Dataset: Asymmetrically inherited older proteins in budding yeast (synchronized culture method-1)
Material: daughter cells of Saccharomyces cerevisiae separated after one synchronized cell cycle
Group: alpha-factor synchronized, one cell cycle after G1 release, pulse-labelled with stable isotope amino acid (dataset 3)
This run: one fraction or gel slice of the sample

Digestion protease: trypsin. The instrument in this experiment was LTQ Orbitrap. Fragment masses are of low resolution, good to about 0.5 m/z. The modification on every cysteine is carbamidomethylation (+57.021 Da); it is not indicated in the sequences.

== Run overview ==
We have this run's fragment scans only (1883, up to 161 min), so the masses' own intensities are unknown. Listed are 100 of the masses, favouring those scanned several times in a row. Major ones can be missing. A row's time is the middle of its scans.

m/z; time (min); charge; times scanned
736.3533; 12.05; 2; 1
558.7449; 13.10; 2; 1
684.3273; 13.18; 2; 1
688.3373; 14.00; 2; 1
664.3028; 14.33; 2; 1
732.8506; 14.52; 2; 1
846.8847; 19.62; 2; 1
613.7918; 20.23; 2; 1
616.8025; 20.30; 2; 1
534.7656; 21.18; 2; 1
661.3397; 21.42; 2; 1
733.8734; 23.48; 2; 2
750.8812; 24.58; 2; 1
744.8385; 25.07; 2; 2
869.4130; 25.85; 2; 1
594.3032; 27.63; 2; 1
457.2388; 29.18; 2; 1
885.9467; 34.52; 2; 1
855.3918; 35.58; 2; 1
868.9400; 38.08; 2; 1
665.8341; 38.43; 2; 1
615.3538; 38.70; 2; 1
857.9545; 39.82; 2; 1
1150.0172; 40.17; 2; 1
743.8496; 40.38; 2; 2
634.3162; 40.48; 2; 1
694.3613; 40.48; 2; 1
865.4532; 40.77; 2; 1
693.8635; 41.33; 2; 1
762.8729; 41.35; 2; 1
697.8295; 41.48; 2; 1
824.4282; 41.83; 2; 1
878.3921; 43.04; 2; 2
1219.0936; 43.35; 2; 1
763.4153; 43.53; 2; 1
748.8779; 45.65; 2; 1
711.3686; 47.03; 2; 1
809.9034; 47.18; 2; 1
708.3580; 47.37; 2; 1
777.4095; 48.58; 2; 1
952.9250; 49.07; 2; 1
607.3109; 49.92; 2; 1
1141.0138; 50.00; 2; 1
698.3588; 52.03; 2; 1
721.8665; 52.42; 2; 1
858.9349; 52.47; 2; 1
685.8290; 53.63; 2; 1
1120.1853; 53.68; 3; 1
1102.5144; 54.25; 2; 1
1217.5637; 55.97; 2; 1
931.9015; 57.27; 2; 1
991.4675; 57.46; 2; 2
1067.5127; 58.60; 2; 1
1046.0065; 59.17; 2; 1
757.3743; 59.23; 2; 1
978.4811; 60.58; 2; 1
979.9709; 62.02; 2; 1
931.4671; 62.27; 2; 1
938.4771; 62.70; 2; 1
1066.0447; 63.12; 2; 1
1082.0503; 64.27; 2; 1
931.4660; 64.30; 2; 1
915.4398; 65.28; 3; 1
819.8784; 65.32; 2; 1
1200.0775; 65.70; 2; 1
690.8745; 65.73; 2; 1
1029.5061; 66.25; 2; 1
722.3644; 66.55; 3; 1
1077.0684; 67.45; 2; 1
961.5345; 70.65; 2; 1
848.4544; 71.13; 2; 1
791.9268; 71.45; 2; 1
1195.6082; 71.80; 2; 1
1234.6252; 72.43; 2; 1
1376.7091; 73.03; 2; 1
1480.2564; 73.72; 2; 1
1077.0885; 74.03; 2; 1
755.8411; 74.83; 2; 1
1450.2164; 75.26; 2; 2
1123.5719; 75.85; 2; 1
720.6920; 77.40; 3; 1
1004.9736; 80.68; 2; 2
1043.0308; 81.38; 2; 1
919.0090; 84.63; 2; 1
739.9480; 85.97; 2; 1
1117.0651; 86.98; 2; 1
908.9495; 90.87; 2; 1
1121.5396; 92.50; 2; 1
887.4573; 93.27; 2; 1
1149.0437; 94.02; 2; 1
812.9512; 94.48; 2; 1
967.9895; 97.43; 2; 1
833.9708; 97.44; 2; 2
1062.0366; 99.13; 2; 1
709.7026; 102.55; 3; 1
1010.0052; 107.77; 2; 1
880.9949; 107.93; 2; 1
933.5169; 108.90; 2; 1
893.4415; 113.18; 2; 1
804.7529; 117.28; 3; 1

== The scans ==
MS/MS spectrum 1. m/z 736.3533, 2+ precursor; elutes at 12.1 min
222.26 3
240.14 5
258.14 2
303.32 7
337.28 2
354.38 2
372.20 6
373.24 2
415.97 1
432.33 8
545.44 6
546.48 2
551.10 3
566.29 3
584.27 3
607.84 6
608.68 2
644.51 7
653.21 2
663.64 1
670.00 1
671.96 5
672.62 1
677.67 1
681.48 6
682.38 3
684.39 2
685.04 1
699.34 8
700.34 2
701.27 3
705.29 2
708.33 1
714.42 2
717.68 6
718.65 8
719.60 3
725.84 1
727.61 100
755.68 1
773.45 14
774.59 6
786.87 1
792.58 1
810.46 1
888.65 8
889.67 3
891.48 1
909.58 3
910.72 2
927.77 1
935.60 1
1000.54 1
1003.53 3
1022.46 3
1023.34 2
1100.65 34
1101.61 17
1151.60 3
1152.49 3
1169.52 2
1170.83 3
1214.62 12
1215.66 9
Fragment matches: prec-H2O(2+) 727.61, y9 1100.65, y9+i 1101.61, y6 773.45, y10 1214.62, y10+i 1215.66, y3 432.33, y7 888.65, b6 699.34, y2 303.32, y5 644.51, y4 545.44, y10(2+) 607.84, y6+i 774.59, b6-H2O 681.48, b3 372.20, y11(2+) 671.96, b2-H2O 240.14, b9-H2O 1022.46, b10-H2O 1151.60, b5 584.27, b5-H2O 566.29, y8 1003.53, b8-H2O 909.58, y7+i 889.67, y9(2+) 551.10, b10 1169.52, b6+i 700.34, b9-H2O+i 1023.34, y4+i 546.48, b8-H2O+i 910.72
Possible identities:
1. EKNPDDEVIEQR 0.99

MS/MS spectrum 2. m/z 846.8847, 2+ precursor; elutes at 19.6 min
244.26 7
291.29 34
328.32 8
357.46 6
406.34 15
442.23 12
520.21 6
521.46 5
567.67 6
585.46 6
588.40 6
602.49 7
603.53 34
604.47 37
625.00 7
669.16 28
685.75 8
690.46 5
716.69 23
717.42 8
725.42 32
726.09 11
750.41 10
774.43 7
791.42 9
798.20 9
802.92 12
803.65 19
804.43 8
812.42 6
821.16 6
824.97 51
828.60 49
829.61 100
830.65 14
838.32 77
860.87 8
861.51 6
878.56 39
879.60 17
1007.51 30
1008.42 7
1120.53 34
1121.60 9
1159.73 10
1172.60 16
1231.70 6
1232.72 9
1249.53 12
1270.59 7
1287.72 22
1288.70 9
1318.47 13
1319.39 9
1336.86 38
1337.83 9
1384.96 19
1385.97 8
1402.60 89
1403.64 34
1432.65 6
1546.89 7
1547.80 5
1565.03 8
Fragment matches: b12 1402.60, prec-H2O(2+) 838.32, y8 878.56, y12 1336.86, y10 1120.53, y3 291.29, b12+i 1403.64, y13(2+) 725.42, y9 1007.51, y12(2+) 669.16, y13-H2O(2+) 716.69, b11 1287.72, y8+i 879.60, b10 1172.60, y4 406.34, y11 1249.53, y12+i 1337.83, y11-NH3 1232.72, y7 791.42, y10+i 1121.60, b11+i 1288.70, y7-NH3 774.43, y9+i 1008.42, b11-NH3 1270.59, b14 1546.89, b2 244.26, b3 357.46, y8-NH3 861.51, y11-H2O 1231.70, y13-NH3 1432.65, b14+i 1547.80
Possible identities:
1. NELSELESNRDDSGK 0.99

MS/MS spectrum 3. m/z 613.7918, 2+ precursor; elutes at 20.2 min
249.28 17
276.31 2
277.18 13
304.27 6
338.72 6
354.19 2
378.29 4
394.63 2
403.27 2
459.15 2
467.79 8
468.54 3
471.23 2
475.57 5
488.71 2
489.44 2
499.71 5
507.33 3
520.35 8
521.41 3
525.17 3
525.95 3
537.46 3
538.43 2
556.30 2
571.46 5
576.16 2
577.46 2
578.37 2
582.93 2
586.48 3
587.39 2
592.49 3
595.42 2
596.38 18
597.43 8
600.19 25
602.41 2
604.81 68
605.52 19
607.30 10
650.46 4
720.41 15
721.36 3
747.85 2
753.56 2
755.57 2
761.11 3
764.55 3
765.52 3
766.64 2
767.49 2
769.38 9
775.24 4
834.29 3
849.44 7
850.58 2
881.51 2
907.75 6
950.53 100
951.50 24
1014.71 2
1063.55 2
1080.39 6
Fragment matches: y8 950.53, prec-H2O(2+) 604.81, b8 951.50, a2 249.28, y6 720.41, b2 277.18, y5 607.30, y4 520.35, y7 849.44, y5(2+) 304.27, b9 1080.39, b3 378.29, y6+i 721.36, b4 507.33, y4+i 521.41, b5-H2O 602.41, y7+i 850.58, y2 276.31
Possible identities:
1. YITELSDEEK 0.99

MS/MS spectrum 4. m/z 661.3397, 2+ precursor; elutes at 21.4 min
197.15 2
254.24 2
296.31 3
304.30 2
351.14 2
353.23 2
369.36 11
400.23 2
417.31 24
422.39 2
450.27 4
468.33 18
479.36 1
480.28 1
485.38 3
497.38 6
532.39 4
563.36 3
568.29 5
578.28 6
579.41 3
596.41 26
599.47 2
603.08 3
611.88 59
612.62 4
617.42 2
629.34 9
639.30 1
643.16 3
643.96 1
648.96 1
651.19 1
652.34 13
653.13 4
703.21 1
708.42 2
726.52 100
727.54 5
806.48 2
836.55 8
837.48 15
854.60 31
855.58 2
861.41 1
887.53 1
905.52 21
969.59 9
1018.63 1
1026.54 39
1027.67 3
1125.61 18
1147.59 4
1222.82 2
Fragment matches: y6 726.52, y11(2+) 611.88, y9 1026.54, y7 854.60, b6 596.41, y3 417.31, b9 905.52, b5 468.33, y10 1125.61, y7-NH3 837.48, prec-H2O(2+) 652.34, y5 629.34, y8 969.59, y7-H2O 836.55, b6-H2O 578.28, a6 568.29, y6+i 727.54, b11 1147.59, y4 532.39, b5-H2O 450.27, b3 296.31, y8(2+) 485.38, y10(2+) 563.36, y9+i 1027.67, y3-NH3 400.23, b4 353.23, y6-H2O 708.42, y7+i 855.58, b10 1018.63, b9-H2O 887.53
Possible identities:
1. VPVGDQPPDIER 0.99

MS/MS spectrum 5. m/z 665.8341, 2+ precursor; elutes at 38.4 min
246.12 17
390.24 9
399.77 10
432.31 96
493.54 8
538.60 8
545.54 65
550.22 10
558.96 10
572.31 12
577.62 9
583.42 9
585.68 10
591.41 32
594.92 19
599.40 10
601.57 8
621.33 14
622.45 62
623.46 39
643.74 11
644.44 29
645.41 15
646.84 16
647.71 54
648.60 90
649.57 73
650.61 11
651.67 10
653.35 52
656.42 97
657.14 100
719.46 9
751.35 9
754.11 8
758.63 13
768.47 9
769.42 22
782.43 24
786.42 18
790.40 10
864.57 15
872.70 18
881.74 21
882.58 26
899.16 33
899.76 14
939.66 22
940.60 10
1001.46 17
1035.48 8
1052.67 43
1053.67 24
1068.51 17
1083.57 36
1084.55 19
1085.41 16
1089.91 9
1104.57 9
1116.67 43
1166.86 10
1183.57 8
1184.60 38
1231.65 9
Fragment matches: prec-H2O(2+) 657.14, y3 432.31, y4 545.54, y9 1116.67, b10 1184.60, y5 644.44, b7-NH3 769.42, b7 786.42, b9-NH3 1068.51, y2 246.12, y8 1001.46, y5+i 645.41, y6 758.63, y9(2+) 558.96, y10 1231.65
Possible identities:
1. VDDENNVIWVK 0.99

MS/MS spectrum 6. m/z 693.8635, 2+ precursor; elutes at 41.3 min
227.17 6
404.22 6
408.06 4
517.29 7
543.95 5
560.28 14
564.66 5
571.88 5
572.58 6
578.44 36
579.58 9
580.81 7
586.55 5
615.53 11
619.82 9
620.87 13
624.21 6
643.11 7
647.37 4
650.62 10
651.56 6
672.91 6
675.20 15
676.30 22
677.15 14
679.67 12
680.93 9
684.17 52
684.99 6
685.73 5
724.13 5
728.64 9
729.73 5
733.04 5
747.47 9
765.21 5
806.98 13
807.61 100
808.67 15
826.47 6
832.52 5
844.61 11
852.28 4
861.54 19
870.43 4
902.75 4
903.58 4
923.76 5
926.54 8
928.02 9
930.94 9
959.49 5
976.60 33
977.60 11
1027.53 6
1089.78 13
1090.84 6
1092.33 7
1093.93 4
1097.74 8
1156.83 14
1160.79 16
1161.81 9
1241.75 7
Fragment matches: y8 976.60, y7 861.54, y10 1160.79, y9 1089.78, y8+i 977.60, y7-NH3 844.61, y6 747.47, y10+i 1161.81, b10 1097.74, y4 517.29, y9+i 1090.84, b2 227.17, y3 404.22, y8-NH3 959.49
Possible identities:
1. ILALDNTELNDR 0.99

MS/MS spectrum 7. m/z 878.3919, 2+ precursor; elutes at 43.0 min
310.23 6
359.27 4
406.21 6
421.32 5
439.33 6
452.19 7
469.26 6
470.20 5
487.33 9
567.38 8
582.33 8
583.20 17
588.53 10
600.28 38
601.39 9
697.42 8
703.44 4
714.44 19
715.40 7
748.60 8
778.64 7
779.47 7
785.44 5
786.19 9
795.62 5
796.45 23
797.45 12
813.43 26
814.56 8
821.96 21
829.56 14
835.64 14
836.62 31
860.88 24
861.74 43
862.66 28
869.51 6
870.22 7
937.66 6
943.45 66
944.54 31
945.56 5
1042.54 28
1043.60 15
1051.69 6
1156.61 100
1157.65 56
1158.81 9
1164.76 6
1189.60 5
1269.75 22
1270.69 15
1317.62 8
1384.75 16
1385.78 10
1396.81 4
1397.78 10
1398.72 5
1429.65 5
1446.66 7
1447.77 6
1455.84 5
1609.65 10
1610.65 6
Fragment matches: y9 1156.61, y7 943.45, y9+i 1157.65, b6 600.28, y7+i 944.54, y8 or b10 1042.54, b8 813.43, b8-NH3 796.45, y10 1269.75, y5 714.44, b6-NH3 583.20, y11 1384.75, y10+i 1270.69, y6 829.56, b8-NH3+i 797.45, b14 1609.65, y11+i 1385.78, b6+i 601.39, b5 487.33, b8+i 814.56, b6-H2O 582.33, y4 567.38, b12 1317.62, b13 1446.66, y5+i 715.40, b5-H2O 469.26, y2 310.23, y3 439.33, b13+i 1447.77, prec-H2O(2+) 869.51, b14+i 1610.65, b11 1189.60, b13-NH3 1429.65, y3-H2O 421.32, y12 1455.84
Possible identities:
1. GENADINVNDFQEYK 0.99

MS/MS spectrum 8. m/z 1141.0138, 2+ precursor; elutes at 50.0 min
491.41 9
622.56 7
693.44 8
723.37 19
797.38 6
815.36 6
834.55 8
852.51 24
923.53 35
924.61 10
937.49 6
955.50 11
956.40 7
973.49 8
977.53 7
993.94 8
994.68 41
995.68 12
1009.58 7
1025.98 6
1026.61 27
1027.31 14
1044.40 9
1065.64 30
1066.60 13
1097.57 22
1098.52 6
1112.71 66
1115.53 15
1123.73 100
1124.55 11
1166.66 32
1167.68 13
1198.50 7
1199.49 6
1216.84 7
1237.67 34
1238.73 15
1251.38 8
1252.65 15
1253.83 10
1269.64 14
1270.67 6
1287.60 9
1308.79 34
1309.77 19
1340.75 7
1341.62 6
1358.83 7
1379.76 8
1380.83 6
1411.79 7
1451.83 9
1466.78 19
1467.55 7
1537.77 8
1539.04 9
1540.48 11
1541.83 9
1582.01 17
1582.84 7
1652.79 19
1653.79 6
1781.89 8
Fragment matches: y9 994.68, y8 923.53, y13 1308.79, y12 1237.67, y11 1166.66, y10 1065.64, b11-H2O 1026.61, y7 852.51, b12-H2O or y22(2+) 1097.57, y17 1652.79, y13+i 1309.77, y6 723.37, y15 1466.78, y16 1582.01, y12+i 1238.73, b12 1115.53, b14-H2O 1269.64, y11+i 1167.68, y10+i 1066.60, y9+i 995.68, b10-H2O 955.50, y8+i 924.61, y4 491.41, b17-NH3 1541.83, b14 1287.60, y14 1379.76, b10 973.49, y18 1781.89, y7-H2O 834.55, y5 622.56, y16+i 1582.84, y9-NH3 977.53, b13 1216.84, b16-H2O 1411.79, b13-H2O 1198.50, b15-H2O 1340.75, b15 1358.83, b8-H2O 797.38, b8 815.36, y17+i 1653.79, b13-H2O+i 1199.49, y14+i 1380.83
Possible identities:
1. SINNAEADSAAATAAAETMTQDK 0.99

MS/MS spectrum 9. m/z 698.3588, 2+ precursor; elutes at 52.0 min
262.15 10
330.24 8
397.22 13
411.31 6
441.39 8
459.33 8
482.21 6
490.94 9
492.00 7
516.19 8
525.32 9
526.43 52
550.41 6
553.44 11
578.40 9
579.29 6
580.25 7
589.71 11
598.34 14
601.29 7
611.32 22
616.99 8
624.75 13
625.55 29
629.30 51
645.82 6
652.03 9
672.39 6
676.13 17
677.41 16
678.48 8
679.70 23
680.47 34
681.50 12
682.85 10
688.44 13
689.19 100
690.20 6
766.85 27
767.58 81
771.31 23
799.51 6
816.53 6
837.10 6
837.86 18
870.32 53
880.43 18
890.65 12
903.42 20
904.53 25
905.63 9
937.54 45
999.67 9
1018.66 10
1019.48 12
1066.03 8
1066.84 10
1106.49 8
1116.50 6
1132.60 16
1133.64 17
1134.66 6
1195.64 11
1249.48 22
Fragment matches: prec-H2O(2+) 689.19, y7 767.58, b9 870.32, y4 526.43, b6 629.30, y9 937.54, y5 625.55, b8 771.31, b6-H2O 611.32, y8 880.43, y11(2+) 598.34, y3 397.22, y11 1195.64, b3 330.24, b4 459.33, b5 516.19, a6 601.29, a7 672.39
Possible identities:
1. AEEEGIAAVEMLK(+6) 0.99

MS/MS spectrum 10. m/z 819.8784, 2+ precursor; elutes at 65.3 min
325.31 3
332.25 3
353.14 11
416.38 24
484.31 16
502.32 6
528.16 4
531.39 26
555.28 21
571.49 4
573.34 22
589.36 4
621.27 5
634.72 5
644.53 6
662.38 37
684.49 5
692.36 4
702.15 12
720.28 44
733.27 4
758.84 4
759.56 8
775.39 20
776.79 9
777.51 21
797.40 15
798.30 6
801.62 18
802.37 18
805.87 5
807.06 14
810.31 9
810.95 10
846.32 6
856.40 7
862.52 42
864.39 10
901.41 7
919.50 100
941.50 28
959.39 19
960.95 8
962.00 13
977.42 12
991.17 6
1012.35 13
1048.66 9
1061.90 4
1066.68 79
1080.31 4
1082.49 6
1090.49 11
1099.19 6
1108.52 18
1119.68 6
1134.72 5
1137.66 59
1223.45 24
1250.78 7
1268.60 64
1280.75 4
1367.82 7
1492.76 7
Fragment matches: y9 919.50, y10 1066.68, y12 1268.60, y11 1137.66, b7 720.28, y8 862.52, y6 662.38, y5 531.39, b12 1223.45, y4 416.38, b6 573.34, b6-H2O 555.28, b8 777.51, y7 775.39, b11 1108.52, b5-H2O 484.31, b10 977.42, b11-H2O 1090.49, b4-H2O 353.14, prec-H2O(2+) 810.95, b9 864.39, y10-H2O 1048.66, b8-H2O 759.56, y9-H2O 901.41, y12-H2O 1250.78, y13 1367.82, b9-H2O 846.32, b5 502.32, y11-H2O 1119.68, y13(2+) 684.49, b13 1280.75, a7 692.36
Possible identities:
1. EAAVMAFGSIMDGPDK 0.99

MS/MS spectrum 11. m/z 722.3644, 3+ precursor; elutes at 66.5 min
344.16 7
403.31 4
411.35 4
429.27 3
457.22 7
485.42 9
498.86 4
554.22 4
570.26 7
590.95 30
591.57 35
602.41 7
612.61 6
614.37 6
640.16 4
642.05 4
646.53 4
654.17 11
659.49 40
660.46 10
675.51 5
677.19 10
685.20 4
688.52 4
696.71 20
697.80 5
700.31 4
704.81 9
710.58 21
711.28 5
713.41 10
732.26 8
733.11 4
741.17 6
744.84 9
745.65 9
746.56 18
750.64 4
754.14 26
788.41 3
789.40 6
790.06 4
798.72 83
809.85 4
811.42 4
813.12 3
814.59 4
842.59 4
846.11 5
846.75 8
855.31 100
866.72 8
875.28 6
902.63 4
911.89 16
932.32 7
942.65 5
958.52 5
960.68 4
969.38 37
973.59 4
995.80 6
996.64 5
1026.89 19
Fragment matches: y15(2+) 855.31, y14(2+) 798.72, y6 659.49, y17(2+) 969.38, b13(2+) 754.14, b12(2+) 710.58, y18(2+) 1026.89, y7 746.56, y16(2+) 911.89, b11(2+) 654.17, y12(2+) 677.19, y6+i 660.46, y5 602.41, b3 344.16, b4 457.22, y11(2+) 612.61, y13(2+) 741.17, b8 942.65, y9(2+) 498.86
Possible identities:
1. IDDIIDQEVQHLSGGELQR 0.99

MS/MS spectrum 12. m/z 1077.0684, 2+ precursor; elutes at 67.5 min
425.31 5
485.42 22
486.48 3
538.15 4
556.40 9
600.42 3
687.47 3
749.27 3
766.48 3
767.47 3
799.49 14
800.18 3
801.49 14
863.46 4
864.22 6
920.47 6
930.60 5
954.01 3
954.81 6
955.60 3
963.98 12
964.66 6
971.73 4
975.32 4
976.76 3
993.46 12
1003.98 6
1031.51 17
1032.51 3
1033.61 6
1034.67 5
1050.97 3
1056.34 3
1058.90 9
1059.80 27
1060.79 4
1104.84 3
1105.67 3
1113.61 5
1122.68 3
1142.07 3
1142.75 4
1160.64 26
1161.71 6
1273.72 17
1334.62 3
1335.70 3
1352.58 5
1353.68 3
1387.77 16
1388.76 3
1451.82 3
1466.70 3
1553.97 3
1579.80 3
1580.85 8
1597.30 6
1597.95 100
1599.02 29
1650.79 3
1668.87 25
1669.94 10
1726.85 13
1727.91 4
Fragment matches: y14 1597.95, y14+i 1599.02, y10 1160.64, b15 1668.87, y4 485.42, y9 1031.51, y11 1273.72, y12 1387.77, y7 801.49, y14(2+) 799.49, y15 1726.85, y17(2+) 963.98, b15+i 1669.94, b5 556.40, y14-NH3 1580.85, y10+i 1161.71, y8 930.60, y15+i 1727.91, y10-H2O 1142.75, b7 766.48, y6 687.47, b14 1553.97, y9+i 1032.51, y5 600.42, b9-NH3 976.76, b10 1122.68, y4+i 486.48, y14-H2O 1579.80, b10-NH3 1105.67, y12+i 1388.76, b10-H2O 1104.84
Possible identities:
1. ILSLEPLNIETENSDPQLK 0.99

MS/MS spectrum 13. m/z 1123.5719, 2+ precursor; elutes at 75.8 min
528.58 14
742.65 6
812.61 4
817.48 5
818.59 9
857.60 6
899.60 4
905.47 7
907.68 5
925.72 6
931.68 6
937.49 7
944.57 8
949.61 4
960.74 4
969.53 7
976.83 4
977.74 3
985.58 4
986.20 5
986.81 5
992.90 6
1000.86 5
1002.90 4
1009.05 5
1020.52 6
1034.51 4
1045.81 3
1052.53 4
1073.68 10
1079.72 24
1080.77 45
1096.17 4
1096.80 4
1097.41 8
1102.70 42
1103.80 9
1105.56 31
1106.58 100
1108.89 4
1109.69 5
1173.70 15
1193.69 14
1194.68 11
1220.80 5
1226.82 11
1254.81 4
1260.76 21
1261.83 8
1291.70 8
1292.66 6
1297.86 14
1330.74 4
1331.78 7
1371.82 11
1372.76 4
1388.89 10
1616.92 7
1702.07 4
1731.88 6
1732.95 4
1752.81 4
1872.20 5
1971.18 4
Fragment matches: y11 1260.76, b12-H2O 1297.86, y7 818.59, b10-H2O 1097.41, y11+i 1261.83, b9-NH3 969.53, y8 931.68, b8 899.60, y12-NH3 1330.74
Possible identities:
1. ESQIQLAESELSLLEETQAK 0.60
2. other 0.40

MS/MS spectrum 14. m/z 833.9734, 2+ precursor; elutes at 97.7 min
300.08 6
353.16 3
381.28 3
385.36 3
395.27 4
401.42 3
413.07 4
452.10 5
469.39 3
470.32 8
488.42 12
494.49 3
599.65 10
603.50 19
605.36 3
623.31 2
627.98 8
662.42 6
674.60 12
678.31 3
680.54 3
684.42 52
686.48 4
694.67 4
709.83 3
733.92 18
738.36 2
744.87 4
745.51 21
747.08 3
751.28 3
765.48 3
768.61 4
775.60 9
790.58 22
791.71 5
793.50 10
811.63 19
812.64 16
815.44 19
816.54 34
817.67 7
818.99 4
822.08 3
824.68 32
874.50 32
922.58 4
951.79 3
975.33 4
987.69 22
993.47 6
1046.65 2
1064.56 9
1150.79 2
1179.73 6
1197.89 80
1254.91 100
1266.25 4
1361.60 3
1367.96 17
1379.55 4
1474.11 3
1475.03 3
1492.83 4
Fragment matches: y12 1254.91, y11 1197.89, y13(2+) 684.42, prec-H2O(2+) 824.68, y8 874.50, y9 987.69, y7 745.51, y5 603.50, y14(2+) 733.92, y13 1367.96, y4 488.42, y6 674.60, b8 793.50, y11(2+) 599.65, b11 1064.56, b8-H2O 775.60, y12(2+) 627.98, b3 300.08, b10 993.47, b7-H2O 662.42, b9 922.58, b15 1492.83, b4-H2O 395.27, b7 680.54, y9(2+) 494.49, a4 385.36, b15-H2O 1475.03, y3 401.42, b11-H2O 1046.65
Possible identities:
1. EAVIGPIIEAADSIIR 0.99

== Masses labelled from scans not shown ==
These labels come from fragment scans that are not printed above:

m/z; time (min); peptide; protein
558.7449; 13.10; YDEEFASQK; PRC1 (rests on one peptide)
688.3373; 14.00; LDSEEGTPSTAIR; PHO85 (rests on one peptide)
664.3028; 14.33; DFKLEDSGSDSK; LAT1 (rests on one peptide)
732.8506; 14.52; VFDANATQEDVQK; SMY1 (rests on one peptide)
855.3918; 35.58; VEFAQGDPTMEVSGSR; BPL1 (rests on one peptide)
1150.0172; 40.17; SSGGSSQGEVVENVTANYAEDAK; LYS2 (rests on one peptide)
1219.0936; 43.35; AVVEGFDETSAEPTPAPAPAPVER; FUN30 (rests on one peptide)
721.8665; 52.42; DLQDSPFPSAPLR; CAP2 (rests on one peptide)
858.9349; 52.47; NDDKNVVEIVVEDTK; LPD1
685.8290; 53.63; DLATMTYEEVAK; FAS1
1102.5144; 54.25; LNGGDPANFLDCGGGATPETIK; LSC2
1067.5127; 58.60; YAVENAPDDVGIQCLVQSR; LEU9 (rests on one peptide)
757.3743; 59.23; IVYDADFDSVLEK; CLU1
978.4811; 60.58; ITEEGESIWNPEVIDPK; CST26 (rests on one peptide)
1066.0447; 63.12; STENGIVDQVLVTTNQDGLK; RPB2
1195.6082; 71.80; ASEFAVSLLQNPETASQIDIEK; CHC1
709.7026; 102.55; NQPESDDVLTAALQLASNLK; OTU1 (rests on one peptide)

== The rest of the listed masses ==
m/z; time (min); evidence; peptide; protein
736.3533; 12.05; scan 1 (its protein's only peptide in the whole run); EKNPDDEVIEQR; CPR7 (rests on one peptide)
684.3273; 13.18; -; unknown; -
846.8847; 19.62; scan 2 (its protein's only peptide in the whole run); NELSELESNRDDSGK; CUB1 (rests on one peptide)
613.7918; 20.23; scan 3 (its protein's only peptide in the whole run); YITELSDEEK; VIP1 (rests on one peptide)
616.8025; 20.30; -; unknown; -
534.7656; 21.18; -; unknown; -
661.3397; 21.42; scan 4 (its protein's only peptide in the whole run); VPVGDQPPDIER; VPS1 (rests on one peptide)
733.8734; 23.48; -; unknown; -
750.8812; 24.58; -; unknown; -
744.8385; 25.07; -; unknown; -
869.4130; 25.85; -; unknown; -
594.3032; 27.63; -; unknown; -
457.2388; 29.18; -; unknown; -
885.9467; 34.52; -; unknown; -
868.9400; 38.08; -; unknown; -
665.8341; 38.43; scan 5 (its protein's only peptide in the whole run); VDDENNVIWVK; MRPL9 (rests on one peptide)
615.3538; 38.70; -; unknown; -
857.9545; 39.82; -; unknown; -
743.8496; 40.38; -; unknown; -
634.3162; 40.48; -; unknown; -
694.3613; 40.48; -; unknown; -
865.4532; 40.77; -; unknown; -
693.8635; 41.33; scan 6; ILALDNTELNDR; GCN1
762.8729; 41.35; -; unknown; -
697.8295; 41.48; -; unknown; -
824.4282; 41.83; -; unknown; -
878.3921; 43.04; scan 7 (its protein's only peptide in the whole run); GENADINVNDFQEYK; ABP140 (rests on one peptide)
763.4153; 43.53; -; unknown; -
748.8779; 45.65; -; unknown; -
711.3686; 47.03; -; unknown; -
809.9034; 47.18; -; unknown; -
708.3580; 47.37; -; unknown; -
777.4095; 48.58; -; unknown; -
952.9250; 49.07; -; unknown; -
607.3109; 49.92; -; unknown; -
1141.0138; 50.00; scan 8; SINNAEADSAAATAAAETMTQDK; SLA2
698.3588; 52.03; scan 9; AEEEGIAAVEMLK(+6); LPD1
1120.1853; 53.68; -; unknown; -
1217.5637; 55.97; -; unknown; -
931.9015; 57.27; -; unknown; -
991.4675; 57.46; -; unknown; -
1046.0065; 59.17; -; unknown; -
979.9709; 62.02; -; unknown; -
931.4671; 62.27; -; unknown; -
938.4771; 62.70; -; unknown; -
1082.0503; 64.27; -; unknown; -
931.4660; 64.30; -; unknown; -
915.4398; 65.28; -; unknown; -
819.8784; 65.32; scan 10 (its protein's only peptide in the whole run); EAAVMAFGSIMDGPDK; KAP95 (rests on one peptide)
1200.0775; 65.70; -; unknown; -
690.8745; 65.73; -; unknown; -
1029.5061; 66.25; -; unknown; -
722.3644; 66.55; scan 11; IDDIIDQEVQHLSGGELQR; RLI1
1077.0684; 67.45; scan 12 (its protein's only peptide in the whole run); ILSLEPLNIETENSDPQLK; MIC60 (rests on one peptide)
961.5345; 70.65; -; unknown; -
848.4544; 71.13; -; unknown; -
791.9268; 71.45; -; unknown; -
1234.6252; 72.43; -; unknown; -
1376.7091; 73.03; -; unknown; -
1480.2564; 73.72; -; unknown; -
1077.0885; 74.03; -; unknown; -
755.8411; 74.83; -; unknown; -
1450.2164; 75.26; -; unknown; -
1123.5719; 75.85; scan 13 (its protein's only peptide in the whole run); ESQIQLAESELSLLEETQAK (uncertain); SMC4, if the peptide is right (rests on one peptide)
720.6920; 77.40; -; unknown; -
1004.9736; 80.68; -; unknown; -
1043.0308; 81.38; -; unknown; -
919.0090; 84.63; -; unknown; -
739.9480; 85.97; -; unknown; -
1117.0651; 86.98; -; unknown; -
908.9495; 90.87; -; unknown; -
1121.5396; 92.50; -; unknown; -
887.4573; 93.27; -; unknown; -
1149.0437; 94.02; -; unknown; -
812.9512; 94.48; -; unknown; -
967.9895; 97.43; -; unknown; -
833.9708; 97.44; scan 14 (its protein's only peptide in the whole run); EAVIGPIIEAADSIIR; UTP20 (rests on one peptide)
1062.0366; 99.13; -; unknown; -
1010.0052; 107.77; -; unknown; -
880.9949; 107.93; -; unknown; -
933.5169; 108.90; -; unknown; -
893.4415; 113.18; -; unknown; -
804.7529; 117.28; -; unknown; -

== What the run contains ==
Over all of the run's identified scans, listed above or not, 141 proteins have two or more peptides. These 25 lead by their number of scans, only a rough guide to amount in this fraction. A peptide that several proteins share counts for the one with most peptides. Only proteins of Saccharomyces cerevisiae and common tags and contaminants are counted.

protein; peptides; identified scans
Pyruvate decarboxylase isozyme 1 (PDC1, P06169); 3; 54
Phosphoglycerate kinase (PGK1, P00560); 3; 36
Pyruvate kinase 1 (CDC19, P00549); 3; 31
Peroxiredoxin AHP1 (AHP1, P38013); 3; 30
Phosphoglycerate mutase 1 (GPM1, P00950); 2; 20
ATP-dependent molecular chaperone HSP82 (HSP82, P02829); 7; 19
Ribosome-associated molecular chaperone SSB2 (SSB2, P40150) (or a close relative); 7; 18
Heat shock protein SSA2 (SSA2, P10592); 8; 16
Elongation factor 2 (EFT1, P32324); 7; 13
Small ribosomal subunit protein RACK1 (ASC1, P38011); 2; 12
Glycine--tRNA ligase 1, mitochondrial (GRS1, P38088); 7; 9
ATP-dependent 6-phosphofructokinase subunit alpha (PFK1, P16861); 5; 9
Keratin, type II cytoskeletal 1 (KRT1, P04264, Homo sapiens), a common contaminant; 4; 9
eIF-2-alpha kinase activator GCN1 (GCN1, P33892); 8; 8
Elongation factor 3A (YEF3, P16521); 5; 8
Inosine-5'-monophosphate dehydrogenase 3 (IMD3, P50095); 3; 8
Large ribosomal subunit protein eL22A (RPL22A, P05749); 2; 8
Multifunctional protein URA2 (URA2, P07259); 7; 7
Acetyl-CoA carboxylase (ACC1, Q00955); 6; 7
Protein disulfide-isomerase (PDI1, P17967); 5; 7
Keratin, type I cytoskeletal 10 (KRT10, P13645, Homo sapiens), a common contaminant; 4; 6
Hexokinase-2 (HXK2, P04807); 2; 6
Fatty acid synthase subunit beta (FAS1, P07149); 4; 5
V-type proton ATPase subunit B (VMA2, P16140); 3; 5
Heat shock protein SSA1 (SSA1, P10591); 2; 5